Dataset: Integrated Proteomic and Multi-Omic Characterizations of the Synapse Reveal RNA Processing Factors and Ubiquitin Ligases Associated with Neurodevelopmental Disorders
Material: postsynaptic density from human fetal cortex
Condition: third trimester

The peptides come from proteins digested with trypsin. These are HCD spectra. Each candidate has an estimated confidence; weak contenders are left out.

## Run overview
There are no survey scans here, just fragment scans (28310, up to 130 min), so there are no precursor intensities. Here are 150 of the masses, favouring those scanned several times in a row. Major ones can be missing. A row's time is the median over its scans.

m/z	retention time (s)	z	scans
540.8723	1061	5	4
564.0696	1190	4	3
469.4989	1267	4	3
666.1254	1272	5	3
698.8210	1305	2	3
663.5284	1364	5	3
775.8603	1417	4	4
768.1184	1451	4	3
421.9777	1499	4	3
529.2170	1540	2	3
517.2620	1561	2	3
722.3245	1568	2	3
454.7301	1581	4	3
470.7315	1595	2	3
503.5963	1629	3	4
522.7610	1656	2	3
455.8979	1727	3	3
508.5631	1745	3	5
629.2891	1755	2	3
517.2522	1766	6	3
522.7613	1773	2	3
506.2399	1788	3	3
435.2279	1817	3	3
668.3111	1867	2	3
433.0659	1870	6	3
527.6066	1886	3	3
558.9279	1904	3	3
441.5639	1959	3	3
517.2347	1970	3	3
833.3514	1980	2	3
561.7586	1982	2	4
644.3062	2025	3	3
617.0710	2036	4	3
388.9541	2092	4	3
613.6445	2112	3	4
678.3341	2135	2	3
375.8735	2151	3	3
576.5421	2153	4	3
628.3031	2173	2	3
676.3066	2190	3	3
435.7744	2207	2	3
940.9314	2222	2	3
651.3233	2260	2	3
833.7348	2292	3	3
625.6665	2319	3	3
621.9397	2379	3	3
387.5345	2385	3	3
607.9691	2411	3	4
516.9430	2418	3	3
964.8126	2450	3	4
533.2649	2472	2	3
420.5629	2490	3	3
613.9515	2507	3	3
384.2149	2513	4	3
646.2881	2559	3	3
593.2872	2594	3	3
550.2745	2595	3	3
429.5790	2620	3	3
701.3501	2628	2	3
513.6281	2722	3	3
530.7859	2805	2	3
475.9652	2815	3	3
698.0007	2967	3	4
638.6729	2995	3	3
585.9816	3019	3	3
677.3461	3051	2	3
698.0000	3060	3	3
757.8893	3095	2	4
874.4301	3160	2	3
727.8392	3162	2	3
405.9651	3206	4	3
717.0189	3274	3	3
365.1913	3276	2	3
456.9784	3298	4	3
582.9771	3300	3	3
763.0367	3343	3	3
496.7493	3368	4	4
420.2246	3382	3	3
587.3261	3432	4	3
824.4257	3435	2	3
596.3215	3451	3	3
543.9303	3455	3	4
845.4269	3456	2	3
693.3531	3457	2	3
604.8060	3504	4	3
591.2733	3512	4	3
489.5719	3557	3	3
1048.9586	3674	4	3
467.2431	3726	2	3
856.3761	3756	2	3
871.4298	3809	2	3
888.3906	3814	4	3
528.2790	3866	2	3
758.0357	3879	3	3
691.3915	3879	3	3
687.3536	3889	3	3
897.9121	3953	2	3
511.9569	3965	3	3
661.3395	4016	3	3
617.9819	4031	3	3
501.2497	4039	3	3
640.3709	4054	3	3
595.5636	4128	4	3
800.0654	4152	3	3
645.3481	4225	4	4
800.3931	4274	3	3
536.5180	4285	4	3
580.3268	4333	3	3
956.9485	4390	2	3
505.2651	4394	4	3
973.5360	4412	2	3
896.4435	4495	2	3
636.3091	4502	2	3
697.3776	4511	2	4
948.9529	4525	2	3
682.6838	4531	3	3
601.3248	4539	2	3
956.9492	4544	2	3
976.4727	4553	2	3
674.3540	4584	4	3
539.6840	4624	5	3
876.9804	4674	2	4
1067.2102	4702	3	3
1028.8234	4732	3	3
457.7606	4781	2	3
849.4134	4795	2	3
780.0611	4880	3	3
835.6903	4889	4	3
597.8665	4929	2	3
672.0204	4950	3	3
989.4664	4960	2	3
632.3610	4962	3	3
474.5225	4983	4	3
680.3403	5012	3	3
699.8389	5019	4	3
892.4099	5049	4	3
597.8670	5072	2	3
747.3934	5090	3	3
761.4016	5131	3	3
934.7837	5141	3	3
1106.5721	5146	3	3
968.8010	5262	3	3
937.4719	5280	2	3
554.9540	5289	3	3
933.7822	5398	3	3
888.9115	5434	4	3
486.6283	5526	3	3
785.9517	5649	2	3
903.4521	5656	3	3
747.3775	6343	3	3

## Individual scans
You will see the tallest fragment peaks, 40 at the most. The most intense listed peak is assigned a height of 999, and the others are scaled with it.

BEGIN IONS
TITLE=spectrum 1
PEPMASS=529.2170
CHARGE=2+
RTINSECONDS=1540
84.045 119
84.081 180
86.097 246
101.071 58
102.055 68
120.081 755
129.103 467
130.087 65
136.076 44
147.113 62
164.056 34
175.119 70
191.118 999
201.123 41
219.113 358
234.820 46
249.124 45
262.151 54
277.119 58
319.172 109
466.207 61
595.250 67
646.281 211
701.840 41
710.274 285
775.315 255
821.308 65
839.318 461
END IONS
Peak assignments:
84.045: imm E-18
102.055: imm E
120.081: imm F
175.119: y1
191.118: a2
219.113: b2
249.124: FE-28 internal
277.119: FE internal
319.172: y3
466.207: y4
595.250: y5
646.281: y6-64
710.274: y6
821.308: y7-18
839.318: y7
Potential peptides:
- AFEDEM(ox)SGR, high, 99%
Source protein: Spectrin beta chain, non-erythrocytic 1 (SPTBN1, Q01082)

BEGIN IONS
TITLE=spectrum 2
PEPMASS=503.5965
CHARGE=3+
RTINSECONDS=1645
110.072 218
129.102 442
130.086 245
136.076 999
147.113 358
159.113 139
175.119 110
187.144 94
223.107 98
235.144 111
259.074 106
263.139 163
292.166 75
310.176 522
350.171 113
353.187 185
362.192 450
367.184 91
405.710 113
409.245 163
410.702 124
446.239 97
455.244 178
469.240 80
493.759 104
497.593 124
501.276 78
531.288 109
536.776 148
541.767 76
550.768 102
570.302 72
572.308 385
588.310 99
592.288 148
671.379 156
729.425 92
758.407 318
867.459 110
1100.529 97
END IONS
Peak assignments:
129.102: y1-18
130.086: y1-17
136.076: imm Y
147.113: y1
235.144: VY-28 internal
263.139: VY internal
292.166: y2-18
310.176: y2
350.171: YSV internal
367.184: b6-18^2+
409.245: y3
410.702: b7-18^2+
469.240: b8^2+
497.593: p-18^3+
501.276: b4
541.767: b9-18^2+
550.768: b9^2+
570.302: b5-18
572.308: y4
588.310: b5
671.379: y5
758.407: y6
1100.529: b9
Potential peptides:
- SRKESYSVYVYK, high, 99%
Source protein: Histone H2B type 1-D (H2BC5, P58876) (or a close relative)

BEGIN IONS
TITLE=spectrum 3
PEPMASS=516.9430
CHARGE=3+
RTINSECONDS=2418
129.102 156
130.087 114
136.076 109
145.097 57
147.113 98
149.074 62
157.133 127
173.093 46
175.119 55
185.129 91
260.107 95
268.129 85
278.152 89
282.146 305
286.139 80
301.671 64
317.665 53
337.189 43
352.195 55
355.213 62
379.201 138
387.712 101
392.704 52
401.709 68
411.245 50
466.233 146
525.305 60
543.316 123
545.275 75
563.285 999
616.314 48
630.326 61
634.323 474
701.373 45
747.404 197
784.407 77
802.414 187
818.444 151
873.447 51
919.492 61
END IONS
Peak assignments:
129.102: y1-18
130.087: y1-17
145.097: TA-28 internal
147.113: y1
157.133: AL-28 internal
173.093: TA internal
185.129: AL internal
260.107: b2
268.129: PST-18 internal
278.152: y2
282.146: y5^2+
286.139: PST internal
317.665: y6^2+
379.201: y3
392.704: b7-18^2+
401.709: b7^2+
466.233: y4
545.275: y5-18
563.285: y5
616.314: y6-18
630.326: b5
634.323: y6
747.404: y7
784.407: b7-18
802.414: b7
818.444: y8
919.492: y9
Potential peptides:
- MQKEITALAPSTMK, high, 99%
Source protein: Actin, cytoplasmic 2 (ACTG1, P63261) (or a close relative)

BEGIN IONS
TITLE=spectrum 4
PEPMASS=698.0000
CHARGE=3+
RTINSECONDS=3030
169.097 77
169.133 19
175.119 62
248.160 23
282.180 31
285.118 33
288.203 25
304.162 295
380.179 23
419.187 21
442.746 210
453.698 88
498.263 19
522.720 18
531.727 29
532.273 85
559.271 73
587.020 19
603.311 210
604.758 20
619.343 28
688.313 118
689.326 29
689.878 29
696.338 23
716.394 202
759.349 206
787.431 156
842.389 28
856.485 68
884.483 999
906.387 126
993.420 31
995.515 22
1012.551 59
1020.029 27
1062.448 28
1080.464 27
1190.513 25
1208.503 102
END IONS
Peak assignments:
169.097: PA internal
175.119: y1
282.180: PAL internal
304.162: y2
380.179: b7^2+
419.187: y3
442.746: y8^2+
453.698: b8^2+
498.263: y9-17^2+
531.727: b10-18^2+
532.273: y4
559.271: b5
603.311: y5
604.758: b11^2+
688.313: b6
716.394: y6
759.349: b7
787.431: y7
842.389: b8-64
884.483: y8
906.387: b8
993.420: b9
995.515: y9-17
1012.551: y9
1062.448: b10-18
1208.503: b11
Potential peptides:
- KTDDVEAM(ox)SSQPALALDER, high, 99%
Source protein: Microtubule-associated protein 1B (MAP1B, P46821)

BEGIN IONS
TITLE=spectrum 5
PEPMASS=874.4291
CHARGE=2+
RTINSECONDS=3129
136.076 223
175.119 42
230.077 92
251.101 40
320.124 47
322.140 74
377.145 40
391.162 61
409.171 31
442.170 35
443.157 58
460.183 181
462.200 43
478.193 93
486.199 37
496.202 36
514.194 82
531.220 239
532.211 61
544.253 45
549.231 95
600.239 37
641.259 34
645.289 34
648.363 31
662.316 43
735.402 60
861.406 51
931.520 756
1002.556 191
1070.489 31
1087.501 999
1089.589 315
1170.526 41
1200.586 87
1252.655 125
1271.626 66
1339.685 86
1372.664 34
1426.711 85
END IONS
Peak assignments:
136.076: imm Y
175.119: y1
251.101: YS internal
322.140: b3
391.162: b4-18
409.171: b4
478.193: b5-18
496.202: b5
641.259: b6-18
648.363: y6
735.402: y7
931.520: y9
1002.556: y10
1089.589: y11
1252.655: y12
1339.685: y13
1426.711: y14
Potential peptides:
- SAYSSYSAPVSSSLSVR, high, 99%
Source protein: Neurofilament light polypeptide (NEFL, P07196)
Likely co-fragmented peptide: DNFTAIPEGTNGVEER/2 at m/z 874.91, with b2 230.077, b3 377.145, b5 549.231, b6 662.316, y8 861.406, y10 1087.501, y11 1200.586, y12 1271.626, y13 1372.664

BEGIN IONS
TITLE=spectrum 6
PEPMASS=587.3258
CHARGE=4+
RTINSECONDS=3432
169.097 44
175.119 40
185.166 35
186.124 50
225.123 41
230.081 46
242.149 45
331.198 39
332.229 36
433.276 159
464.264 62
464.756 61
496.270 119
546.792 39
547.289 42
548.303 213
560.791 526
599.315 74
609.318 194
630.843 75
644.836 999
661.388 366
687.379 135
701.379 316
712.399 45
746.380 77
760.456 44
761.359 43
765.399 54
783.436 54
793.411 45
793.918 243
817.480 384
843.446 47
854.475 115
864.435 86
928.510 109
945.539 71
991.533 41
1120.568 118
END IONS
Peak assignments:
169.097: PA internal
186.124: GK internal
242.149: IQ internal
331.198: y6^2+
332.229: y3
433.276: y4
464.264: y9-18^2+
464.756: y9-17^2+
496.270: b9^2+
548.303: y5
560.791: b10^2+
599.315: b5
609.318: b11^2+
644.836: b12^2+
661.388: y6
701.379: b13^2+
712.399: b6
760.456: y7
783.436: b7
793.918: b15^2+
817.480: y8
843.446: b16^2+
854.475: b8
928.510: y9-17
945.539: y9
991.533: b9
1120.568: b10
Potential peptides:
- RLEAELAAHEPAIQGVLDTGKK, high, 99%
Source protein: Spectrin alpha chain, non-erythrocytic 1 (SPTAN1, Q13813)

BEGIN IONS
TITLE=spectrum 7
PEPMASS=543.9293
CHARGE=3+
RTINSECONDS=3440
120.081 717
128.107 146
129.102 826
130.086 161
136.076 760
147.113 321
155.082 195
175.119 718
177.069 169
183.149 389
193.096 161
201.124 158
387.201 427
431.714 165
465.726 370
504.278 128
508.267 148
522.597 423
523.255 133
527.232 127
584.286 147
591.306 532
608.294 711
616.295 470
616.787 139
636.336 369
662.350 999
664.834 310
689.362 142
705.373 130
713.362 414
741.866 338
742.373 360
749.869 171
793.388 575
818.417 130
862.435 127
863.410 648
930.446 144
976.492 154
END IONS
Peak assignments:
175.119: y1
177.069: a2
465.726: y8^2+
504.278: y4
522.597: p-64^3+
591.306: y5
608.294: y11^2+
636.336: b7-64
662.350: y6
664.834: y12^2+
713.362: y13^2+
741.866: y14^2+
742.373: y14^2+ 13C
793.388: y7
930.446: y8
Potential peptides:
- M(ox)GPLGLDHMASSIER, high, 99%
Source protein: Heterogeneous nuclear ribonucleoprotein M (HNRNPM, P52272)

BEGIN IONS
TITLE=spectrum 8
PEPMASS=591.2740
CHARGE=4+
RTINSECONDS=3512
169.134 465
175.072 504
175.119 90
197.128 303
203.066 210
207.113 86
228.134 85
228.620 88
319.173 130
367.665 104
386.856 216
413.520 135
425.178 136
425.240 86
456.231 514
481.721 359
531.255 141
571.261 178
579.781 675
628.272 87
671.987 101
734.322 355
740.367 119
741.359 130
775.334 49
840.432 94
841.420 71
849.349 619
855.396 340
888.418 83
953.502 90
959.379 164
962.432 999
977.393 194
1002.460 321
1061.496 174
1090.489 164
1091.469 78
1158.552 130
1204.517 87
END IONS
Peak assignments:
169.134: PV-28 internal
175.072: a2
175.119: y1
197.128: PV internal
203.066: b2
228.134: LN internal
228.620: y4^2+
319.173: y3
367.665: y6^2+
386.856: y10^3+
425.178: y7^2+
425.240: PVLD internal
456.231: y4
481.721: y8^2+
531.255: y9^2+
571.261: y5
579.781: y10^2+
734.322: y6
849.349: y7
959.379: b9-18
962.432: y8
977.393: b9
1061.496: y9
1090.489: b10
1158.552: y10
1204.517: b11
Potential peptides:
- DSFDDRGPSLNPVLDYDHGSR, high, 99%
Source protein: Matrin-3 (MATR3, P43243)

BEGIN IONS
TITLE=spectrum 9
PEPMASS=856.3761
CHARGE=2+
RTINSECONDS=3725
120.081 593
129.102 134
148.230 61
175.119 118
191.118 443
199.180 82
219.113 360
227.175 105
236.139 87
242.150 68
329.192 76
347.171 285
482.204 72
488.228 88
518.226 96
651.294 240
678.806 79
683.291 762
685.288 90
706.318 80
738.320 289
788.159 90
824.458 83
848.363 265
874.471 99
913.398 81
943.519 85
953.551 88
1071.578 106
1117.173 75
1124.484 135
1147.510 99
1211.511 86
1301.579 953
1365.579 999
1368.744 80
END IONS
Peak assignments:
120.081: imm F
175.119: y1
191.118: a2
219.113: b2
329.192: y3-64
347.171: b3
518.226: PGSFE internal
651.294: y11-64^2+
683.291: y11^2+
738.320: y12-18^2+
848.363: y6
913.398: y7-64
1147.510: y9-64
1211.511: y9
1301.579: y11-64
1365.579: y11
Potential peptides:
- FAQPGSFEYEYAM(ox)R, high, 99%
Source protein: Non-POU domain-containing octamer-binding protein (NONO, Q15233)

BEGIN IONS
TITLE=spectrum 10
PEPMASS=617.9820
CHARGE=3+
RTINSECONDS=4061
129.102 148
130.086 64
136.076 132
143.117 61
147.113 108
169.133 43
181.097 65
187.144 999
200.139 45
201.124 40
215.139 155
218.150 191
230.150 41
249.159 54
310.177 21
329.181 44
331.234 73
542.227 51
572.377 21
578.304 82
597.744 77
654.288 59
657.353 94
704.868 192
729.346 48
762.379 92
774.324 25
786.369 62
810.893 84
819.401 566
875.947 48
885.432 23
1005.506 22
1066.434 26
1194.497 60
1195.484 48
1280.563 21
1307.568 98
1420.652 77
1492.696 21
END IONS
Peak assignments:
129.102: y1-18
130.086: y1-17
136.076: imm Y
147.113: y1
187.144: a2
200.139: y2-18
201.124: y2-17
215.139: b2
218.150: y2
329.181: b3
331.234: y3
572.377: y5
704.868: y11^2+
762.379: y12^2+
810.893: y13-17^2+
819.401: y13^2+
875.947: y14^2+
1280.563: b10
Potential peptides:
- TLNDMRQEYEQLIAK, high, 99%
Source protein: Keratin, type I cytoskeletal 9 (KRT9, P35527) (or a close relative), a common contaminant

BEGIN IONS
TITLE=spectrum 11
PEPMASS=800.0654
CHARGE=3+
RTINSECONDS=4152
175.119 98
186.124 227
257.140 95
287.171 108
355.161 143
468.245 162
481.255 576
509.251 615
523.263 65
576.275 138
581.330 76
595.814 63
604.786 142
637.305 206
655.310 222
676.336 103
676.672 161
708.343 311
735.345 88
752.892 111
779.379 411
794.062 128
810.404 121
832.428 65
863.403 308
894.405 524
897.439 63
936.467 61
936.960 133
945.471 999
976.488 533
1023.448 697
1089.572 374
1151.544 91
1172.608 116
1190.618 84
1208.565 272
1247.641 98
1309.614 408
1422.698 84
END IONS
Peak assignments:
175.119: y1
186.124: GK internal
287.171: TGK internal
355.161: b3-17
468.245: PEQL internal
481.255: a4
509.251: b4
523.263: y4
576.275: y10^2+
581.330: PEQLI internal
595.814: b10^2+
604.786: y11^2+
637.305: y5
655.310: y12^2+
676.336: y18^3+
676.672: y18^3+ 13C
708.343: y6
735.345: b6
752.892: b13^2+
779.379: y7
794.062: p-18^3+
810.404: b14^2+
832.428: y15^2+
863.403: b7
894.405: y8
936.467: y17-18^2+
936.960: y17-17^2+
945.471: y17^2+
976.488: b8
1023.448: y9
1089.572: b9
1151.544: y10
1172.608: b10-18
1190.618: b10
1208.565: y11
1247.641: b11
1309.614: y12
1422.698: y13
Potential peptides:
- (pyro)-QLFHPEQLITGKEDAANNYAR, high, 99%
Source protein: Tubulin alpha-1A chain (TUBA1A, Q71U36) (or a close relative)

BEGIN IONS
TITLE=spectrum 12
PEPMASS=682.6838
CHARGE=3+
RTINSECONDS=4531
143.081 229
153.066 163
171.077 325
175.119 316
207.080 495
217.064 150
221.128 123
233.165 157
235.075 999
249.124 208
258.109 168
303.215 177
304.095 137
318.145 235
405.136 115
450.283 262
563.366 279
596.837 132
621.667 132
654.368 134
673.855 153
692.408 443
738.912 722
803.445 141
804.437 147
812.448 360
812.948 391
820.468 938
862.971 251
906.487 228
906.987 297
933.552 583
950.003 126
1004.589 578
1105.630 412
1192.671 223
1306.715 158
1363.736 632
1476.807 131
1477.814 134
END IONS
Peak assignments:
171.077: b2-64
175.119: y1
207.080: a2
217.064: b2-18
221.128: TF-28 internal
235.075: b2
249.124: TF internal
258.109: b3-64
303.215: y2
304.095: b3-18
450.283: y3
563.366: y4
596.837: y10^2+
673.855: y12-17^2+
692.408: y5
738.912: y13^2+
803.445: y6-17
812.448: y14^2+
812.948: y14^2+ 13C
820.468: y6
862.971: y15^2+
906.487: y16^2+
906.987: y16^2+ 13C
933.552: y7
950.003: y17^2+
1004.589: y8
1105.630: y9
1192.671: y10
1306.715: y11
1363.736: y12
1476.807: y13
1477.814: y13 13C
Potential peptides:
- M(ox)SSTFIGNSTAIQELFKR, high, 99%
Source protein: Tubulin beta-3 chain (TUBB3, Q13509)

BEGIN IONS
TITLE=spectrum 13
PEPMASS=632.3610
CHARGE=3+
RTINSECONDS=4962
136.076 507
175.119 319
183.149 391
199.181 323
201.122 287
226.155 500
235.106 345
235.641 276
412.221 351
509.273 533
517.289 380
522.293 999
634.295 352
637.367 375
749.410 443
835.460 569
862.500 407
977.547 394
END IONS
Peak assignments:
226.155: b2
412.221: PAKD internal
509.273: PPAKD internal
517.289: b10^2+
522.293: y4
637.367: b6
749.410: y6
835.460: y15^2+
862.500: y7
Potential peptides:
- KPPAKDPLADLNIKDFL, fairly high, 90%
Source protein: Clathrin coat assembly protein AP180 (SNAP91, O60641)

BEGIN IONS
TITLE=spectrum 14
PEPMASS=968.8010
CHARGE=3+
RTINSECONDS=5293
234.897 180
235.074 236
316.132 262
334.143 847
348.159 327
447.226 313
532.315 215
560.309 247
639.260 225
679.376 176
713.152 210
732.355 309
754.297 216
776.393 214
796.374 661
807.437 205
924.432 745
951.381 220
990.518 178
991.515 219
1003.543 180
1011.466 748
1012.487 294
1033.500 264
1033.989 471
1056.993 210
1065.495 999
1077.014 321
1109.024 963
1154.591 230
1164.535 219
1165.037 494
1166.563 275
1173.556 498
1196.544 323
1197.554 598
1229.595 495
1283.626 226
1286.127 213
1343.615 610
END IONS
Peak assignments:
316.132: b3-18
334.143: b3
348.159: SM(ox)I internal
447.226: b4
532.315: a5
560.309: b5
679.376: y5
807.437: y6
1033.500: y17-64^2+
1056.993: y17-17^2+
1065.495: y17^2+
1077.014: y18-64^2+
1109.024: y18^2+
1154.591: y9
1164.535: y19-17^2+
1165.037: y19-17^2+ 13C
1229.595: y20^2+
1283.626: y10
1286.127: y21^2+
Potential peptides:
- VSM(ox)ILQSPAFC(cam)EELESM(ox)IQEQFKK, fairly high, 90%
Source protein: Alpha-adducin (ADD1, P35611)

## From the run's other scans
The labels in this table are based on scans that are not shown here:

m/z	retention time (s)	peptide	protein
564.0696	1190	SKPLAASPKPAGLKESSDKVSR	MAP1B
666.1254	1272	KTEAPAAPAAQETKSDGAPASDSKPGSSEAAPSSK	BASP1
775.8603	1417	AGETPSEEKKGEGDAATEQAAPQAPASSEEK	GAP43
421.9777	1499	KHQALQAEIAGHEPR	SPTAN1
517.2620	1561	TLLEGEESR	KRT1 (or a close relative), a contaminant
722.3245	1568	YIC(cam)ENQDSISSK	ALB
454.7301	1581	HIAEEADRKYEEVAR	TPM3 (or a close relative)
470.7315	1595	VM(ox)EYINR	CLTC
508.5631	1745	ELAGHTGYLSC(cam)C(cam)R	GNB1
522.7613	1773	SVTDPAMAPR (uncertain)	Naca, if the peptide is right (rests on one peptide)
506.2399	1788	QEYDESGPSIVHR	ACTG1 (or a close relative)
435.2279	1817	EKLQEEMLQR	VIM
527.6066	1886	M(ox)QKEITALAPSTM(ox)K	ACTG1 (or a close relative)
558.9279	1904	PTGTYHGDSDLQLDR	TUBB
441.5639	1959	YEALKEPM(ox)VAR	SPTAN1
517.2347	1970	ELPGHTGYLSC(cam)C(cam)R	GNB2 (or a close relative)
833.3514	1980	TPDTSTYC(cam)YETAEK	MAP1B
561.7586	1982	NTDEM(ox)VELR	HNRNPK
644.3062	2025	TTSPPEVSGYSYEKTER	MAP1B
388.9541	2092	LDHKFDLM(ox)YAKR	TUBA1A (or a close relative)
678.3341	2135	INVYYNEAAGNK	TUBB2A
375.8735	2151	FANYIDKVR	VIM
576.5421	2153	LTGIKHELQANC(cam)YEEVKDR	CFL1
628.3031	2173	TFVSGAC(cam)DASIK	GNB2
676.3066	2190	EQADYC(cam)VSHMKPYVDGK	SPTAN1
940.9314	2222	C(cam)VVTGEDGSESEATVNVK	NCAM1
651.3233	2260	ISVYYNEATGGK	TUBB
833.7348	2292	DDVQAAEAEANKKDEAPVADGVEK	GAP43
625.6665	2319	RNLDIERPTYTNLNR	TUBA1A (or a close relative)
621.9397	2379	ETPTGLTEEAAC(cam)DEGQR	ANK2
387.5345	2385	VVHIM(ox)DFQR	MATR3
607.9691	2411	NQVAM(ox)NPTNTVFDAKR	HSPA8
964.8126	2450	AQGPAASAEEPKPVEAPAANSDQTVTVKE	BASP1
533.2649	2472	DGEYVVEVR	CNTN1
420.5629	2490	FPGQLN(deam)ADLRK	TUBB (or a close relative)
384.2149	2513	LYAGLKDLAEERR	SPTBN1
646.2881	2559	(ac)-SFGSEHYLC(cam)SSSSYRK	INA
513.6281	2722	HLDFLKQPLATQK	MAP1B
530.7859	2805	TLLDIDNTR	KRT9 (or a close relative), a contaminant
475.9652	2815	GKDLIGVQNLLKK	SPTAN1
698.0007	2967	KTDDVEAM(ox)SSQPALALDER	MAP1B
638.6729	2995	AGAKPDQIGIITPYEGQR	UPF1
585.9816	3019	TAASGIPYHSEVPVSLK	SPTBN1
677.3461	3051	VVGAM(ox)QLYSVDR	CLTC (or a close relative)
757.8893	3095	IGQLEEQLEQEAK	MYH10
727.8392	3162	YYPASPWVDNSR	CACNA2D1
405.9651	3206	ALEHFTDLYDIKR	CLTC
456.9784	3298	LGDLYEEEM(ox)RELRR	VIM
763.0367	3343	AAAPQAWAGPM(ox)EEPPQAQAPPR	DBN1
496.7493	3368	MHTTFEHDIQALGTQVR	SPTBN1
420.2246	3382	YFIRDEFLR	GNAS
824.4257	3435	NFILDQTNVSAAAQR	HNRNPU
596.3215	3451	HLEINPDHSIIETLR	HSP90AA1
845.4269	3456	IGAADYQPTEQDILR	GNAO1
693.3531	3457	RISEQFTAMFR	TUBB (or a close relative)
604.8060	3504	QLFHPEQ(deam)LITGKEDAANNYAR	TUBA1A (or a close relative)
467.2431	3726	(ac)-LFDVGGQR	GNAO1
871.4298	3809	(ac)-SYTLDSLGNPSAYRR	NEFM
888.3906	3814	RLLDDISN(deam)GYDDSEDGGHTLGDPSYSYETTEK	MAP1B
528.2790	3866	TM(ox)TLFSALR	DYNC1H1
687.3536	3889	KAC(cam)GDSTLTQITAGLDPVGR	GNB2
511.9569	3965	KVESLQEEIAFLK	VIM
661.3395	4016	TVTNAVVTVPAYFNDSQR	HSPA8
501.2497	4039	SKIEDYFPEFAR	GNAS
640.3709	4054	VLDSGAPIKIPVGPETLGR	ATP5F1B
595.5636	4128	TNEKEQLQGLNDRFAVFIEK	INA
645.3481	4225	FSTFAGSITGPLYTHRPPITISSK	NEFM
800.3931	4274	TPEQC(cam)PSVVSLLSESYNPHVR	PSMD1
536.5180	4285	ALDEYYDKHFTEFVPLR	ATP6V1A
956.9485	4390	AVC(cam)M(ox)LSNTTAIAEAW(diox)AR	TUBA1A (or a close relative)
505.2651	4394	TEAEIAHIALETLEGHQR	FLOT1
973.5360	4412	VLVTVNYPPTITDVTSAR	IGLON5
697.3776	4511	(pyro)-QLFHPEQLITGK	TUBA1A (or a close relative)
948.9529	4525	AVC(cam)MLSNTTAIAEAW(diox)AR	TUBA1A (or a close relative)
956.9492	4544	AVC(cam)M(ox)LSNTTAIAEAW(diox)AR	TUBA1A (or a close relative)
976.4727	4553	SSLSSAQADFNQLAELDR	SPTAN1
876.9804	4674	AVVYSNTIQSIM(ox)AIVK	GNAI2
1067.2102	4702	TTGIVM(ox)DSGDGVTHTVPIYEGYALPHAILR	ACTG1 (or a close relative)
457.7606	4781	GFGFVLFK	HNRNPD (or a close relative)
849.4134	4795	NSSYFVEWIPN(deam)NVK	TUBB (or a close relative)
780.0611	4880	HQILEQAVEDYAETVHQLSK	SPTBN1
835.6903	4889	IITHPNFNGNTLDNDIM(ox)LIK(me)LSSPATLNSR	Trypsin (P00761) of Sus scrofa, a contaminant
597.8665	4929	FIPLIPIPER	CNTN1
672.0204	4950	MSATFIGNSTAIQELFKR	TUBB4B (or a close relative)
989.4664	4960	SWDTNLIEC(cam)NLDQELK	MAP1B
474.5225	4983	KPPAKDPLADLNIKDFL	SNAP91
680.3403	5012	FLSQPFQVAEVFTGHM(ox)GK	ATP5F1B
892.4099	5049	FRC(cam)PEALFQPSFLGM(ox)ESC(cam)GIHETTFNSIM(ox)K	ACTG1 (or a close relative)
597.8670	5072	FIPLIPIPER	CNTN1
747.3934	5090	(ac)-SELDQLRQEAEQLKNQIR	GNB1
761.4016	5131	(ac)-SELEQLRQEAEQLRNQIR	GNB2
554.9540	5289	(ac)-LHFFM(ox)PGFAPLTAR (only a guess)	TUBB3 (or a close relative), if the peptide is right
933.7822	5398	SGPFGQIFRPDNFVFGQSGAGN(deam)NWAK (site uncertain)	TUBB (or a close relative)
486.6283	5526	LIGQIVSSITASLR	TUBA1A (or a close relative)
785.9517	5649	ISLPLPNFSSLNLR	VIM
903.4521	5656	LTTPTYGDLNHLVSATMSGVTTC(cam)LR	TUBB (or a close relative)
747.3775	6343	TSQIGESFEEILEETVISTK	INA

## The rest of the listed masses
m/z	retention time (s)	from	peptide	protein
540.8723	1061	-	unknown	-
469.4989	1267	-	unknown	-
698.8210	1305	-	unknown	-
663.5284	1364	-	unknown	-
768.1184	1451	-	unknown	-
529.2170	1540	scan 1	AFEDEM(ox)SGR	SPTBN1
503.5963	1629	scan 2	SRKESYSVYVYK	H2BC5 (or a close relative)
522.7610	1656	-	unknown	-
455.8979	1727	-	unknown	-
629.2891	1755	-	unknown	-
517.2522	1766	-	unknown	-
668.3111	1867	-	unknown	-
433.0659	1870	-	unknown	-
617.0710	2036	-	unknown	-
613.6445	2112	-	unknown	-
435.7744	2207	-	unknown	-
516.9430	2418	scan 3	MQKEITALAPSTMK	ACTG1 (or a close relative)
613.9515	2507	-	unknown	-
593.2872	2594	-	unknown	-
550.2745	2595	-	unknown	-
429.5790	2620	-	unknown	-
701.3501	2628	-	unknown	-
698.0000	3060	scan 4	KTDDVEAM(ox)SSQPALALDER	MAP1B
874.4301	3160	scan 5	SAYSSYSAPVSSSLSVR	NEFL
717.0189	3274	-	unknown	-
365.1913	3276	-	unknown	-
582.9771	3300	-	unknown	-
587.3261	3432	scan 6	RLEAELAAHEPAIQGVLDTGKK	SPTAN1
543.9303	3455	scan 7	M(ox)GPLGLDHMASSIER	HNRNPM
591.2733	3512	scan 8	DSFDDRGPSLNPVLDYDHGSR	MATR3
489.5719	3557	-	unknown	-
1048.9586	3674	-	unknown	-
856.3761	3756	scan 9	FAQPGSFEYEYAM(ox)R	NONO
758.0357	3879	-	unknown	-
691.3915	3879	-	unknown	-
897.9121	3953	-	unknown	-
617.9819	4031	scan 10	TLNDMRQEYEQLIAK	KRT9 (or a close relative), a contaminant
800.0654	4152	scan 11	(pyro)-QLFHPEQLITGKEDAANNYAR	TUBA1A (or a close relative)
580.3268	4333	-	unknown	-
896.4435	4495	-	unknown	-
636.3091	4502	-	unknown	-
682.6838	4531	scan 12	M(ox)SSTFIGNSTAIQELFKR	TUBB3
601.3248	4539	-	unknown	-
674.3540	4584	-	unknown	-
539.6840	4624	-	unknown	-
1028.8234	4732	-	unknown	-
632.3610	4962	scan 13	KPPAKDPLADLNIKDFL	SNAP91
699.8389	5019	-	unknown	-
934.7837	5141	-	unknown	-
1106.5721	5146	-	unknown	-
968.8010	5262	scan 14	VSM(ox)ILQSPAFC(cam)EELESM(ox)IQEQFKK	ADD1
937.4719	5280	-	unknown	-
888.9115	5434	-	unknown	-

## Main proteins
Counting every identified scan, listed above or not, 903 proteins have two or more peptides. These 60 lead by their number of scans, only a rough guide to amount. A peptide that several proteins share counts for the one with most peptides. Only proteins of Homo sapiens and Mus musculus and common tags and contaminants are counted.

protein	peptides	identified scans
Tubulin beta chain (TUBB, P07437)	43	554
Tubulin alpha-1A chain (TUBA1A, Q71U36) (or a close relative)	35	434
Actin, cytoplasmic 2 (ACTG1, P63261)	35	376
Microtubule-associated protein 1B (MAP1B, P46821)	110	331
Vimentin (VIM, P08670)	61	320
Spectrin alpha chain, non-erythrocytic 1 (SPTAN1, Q13813)	151	283
Spectrin beta chain, non-erythrocytic 1 (SPTBN1, Q01082)	123	283
Cytoplasmic dynein 1 heavy chain 1 (DYNC1H1, Q14204)	150	228
Clathrin heavy chain 1 (CLTC, Q00610)	78	201
Alpha-internexin (INA, Q16352)	40	187
Ankyrin-2 (ANK2, Q01484)	112	165
Neurofilament medium polypeptide (NEFM, P07197)	48	108
Heat shock cognate 71 kDa protein (HSPA8, P11142)	29	108
Tubulin beta-2A chain (TUBB2A, Q13885)	12	100
Tubulin beta-3 chain (TUBB3, Q13509)	16	99
Contactin-1 (CNTN1, Q12860)	42	96
Dihydropyrimidinase-related protein 3 (DPYSL3, Q14195)	26	95
Dihydropyrimidinase-related protein 2 (DPYSL2, Q16555)	21	95
Keratin, type II cytoskeletal 1 (KRT1, P04264), a common contaminant	33	88
Dihydropyrimidinase-related protein 1 (CRMP1, Q14194)	30	88
Microtubule-actin cross-linking factor 1, isoforms 1/2/3/4/5 (MACF1, Q9UPN3)	79	86
Guanine nucleotide-binding protein G(o) subunit alpha (GNAO1, P09471)	13	73
Myosin-10 (MYH10, P35580)	53	70
Neuromodulin (GAP43, P17677)	20	70
Drebrin (DBN1, Q16643)	27	68
Brain acid soluble protein 1 (BASP1, P80723)	21	67
ATP synthase F(1) complex subunit beta, mitochondrial (ATP5F1B, P06576)	18	67
Keratin, type I cytoskeletal 10 (KRT10, P13645), a common contaminant	28	66
Guanine nucleotide-binding protein G(I)/G(S)/G(T) subunit beta-1 (GNB1, P62873)	19	66
Voltage-dependent calcium channel subunit alpha-2/delta-1 (CACNA2D1, P54289)	31	64
Microtubule-associated protein 2 (MAP2, P11137)	42	63
Guanine nucleotide-binding protein G(i) subunit alpha-2 (GNAI2, P04899)	22	56
Histone H2B type 1-D (H2BC5, P58876) (or a close relative)	12	56
Dihydropyrimidinase-related protein 5 (DPYSL5, Q9BPU6)	26	54
Elongation factor 1-alpha 1 (EEF1A1, P68104) (or a close relative)	20	53
Nestin (NES, P48681)	39	51
Neurofilament light polypeptide (NEFL, P07196)	28	51
Heterogeneous nuclear ribonucleoproteins A2/B1 (HNRNPA2B1, P22626)	20	50
Fatty acid synthase (FASN, P49327)	41	48
Tubulin beta-4B chain (TUBB4B, P68371)	6	48
Keratin, type I cytoskeletal 9 (KRT9, P35527), a common contaminant	21	47
Spectrin beta chain, non-erythrocytic 2 (SPTBN2, O15020)	41	46
DNA-dependent protein kinase catalytic subunit (PRKDC, P78527)	40	44
Unconventional myosin-Va (MYO5A, Q9Y4I1)	36	44
Heat shock protein HSP 90-beta (HSP90AB1, P08238)	27	44
G protein-regulated inducer of neurite outgrowth 1 (GPRIN1, Q7Z2K8)	33	43
Reticulon-4 (RTN4, Q9NQC3)	18	41
Centrosomal protein of 170 kDa (CEP170, Q5SW79)	29	40
Heat shock protein HSP 90-alpha (HSP90AA1, P07900)	19	40
Histone H2A type 1-B/E (H2AC4, P04908) (or a close relative)	9	39
Keratin, type II cytoskeletal 2 epidermal (KRT2, P35908), a common contaminant	21	38
Neural cell adhesion molecule 1 (NCAM1, P13591)	20	38
Heterogeneous nuclear ribonucleoprotein K (HNRNPK, P61978)	19	38
Matrin-3 (MATR3, P43243)	18	38
Lamin-B1 (LMNB1, P20700)	24	37
14-3-3 protein epsilon (YWHAE, P62258)	15	37
AP-2 complex subunit beta (AP2B1, P63010)	26	36
ATP synthase F(1) complex subunit alpha, mitochondrial (ATP5F1A, P25705)	25	36
cAMP-dependent protein kinase type II-beta regulatory subunit (PRKAR2B, P31323)	21	36
Heterogeneous nuclear ribonucleoprotein U (HNRNPU, Q00839)	20	36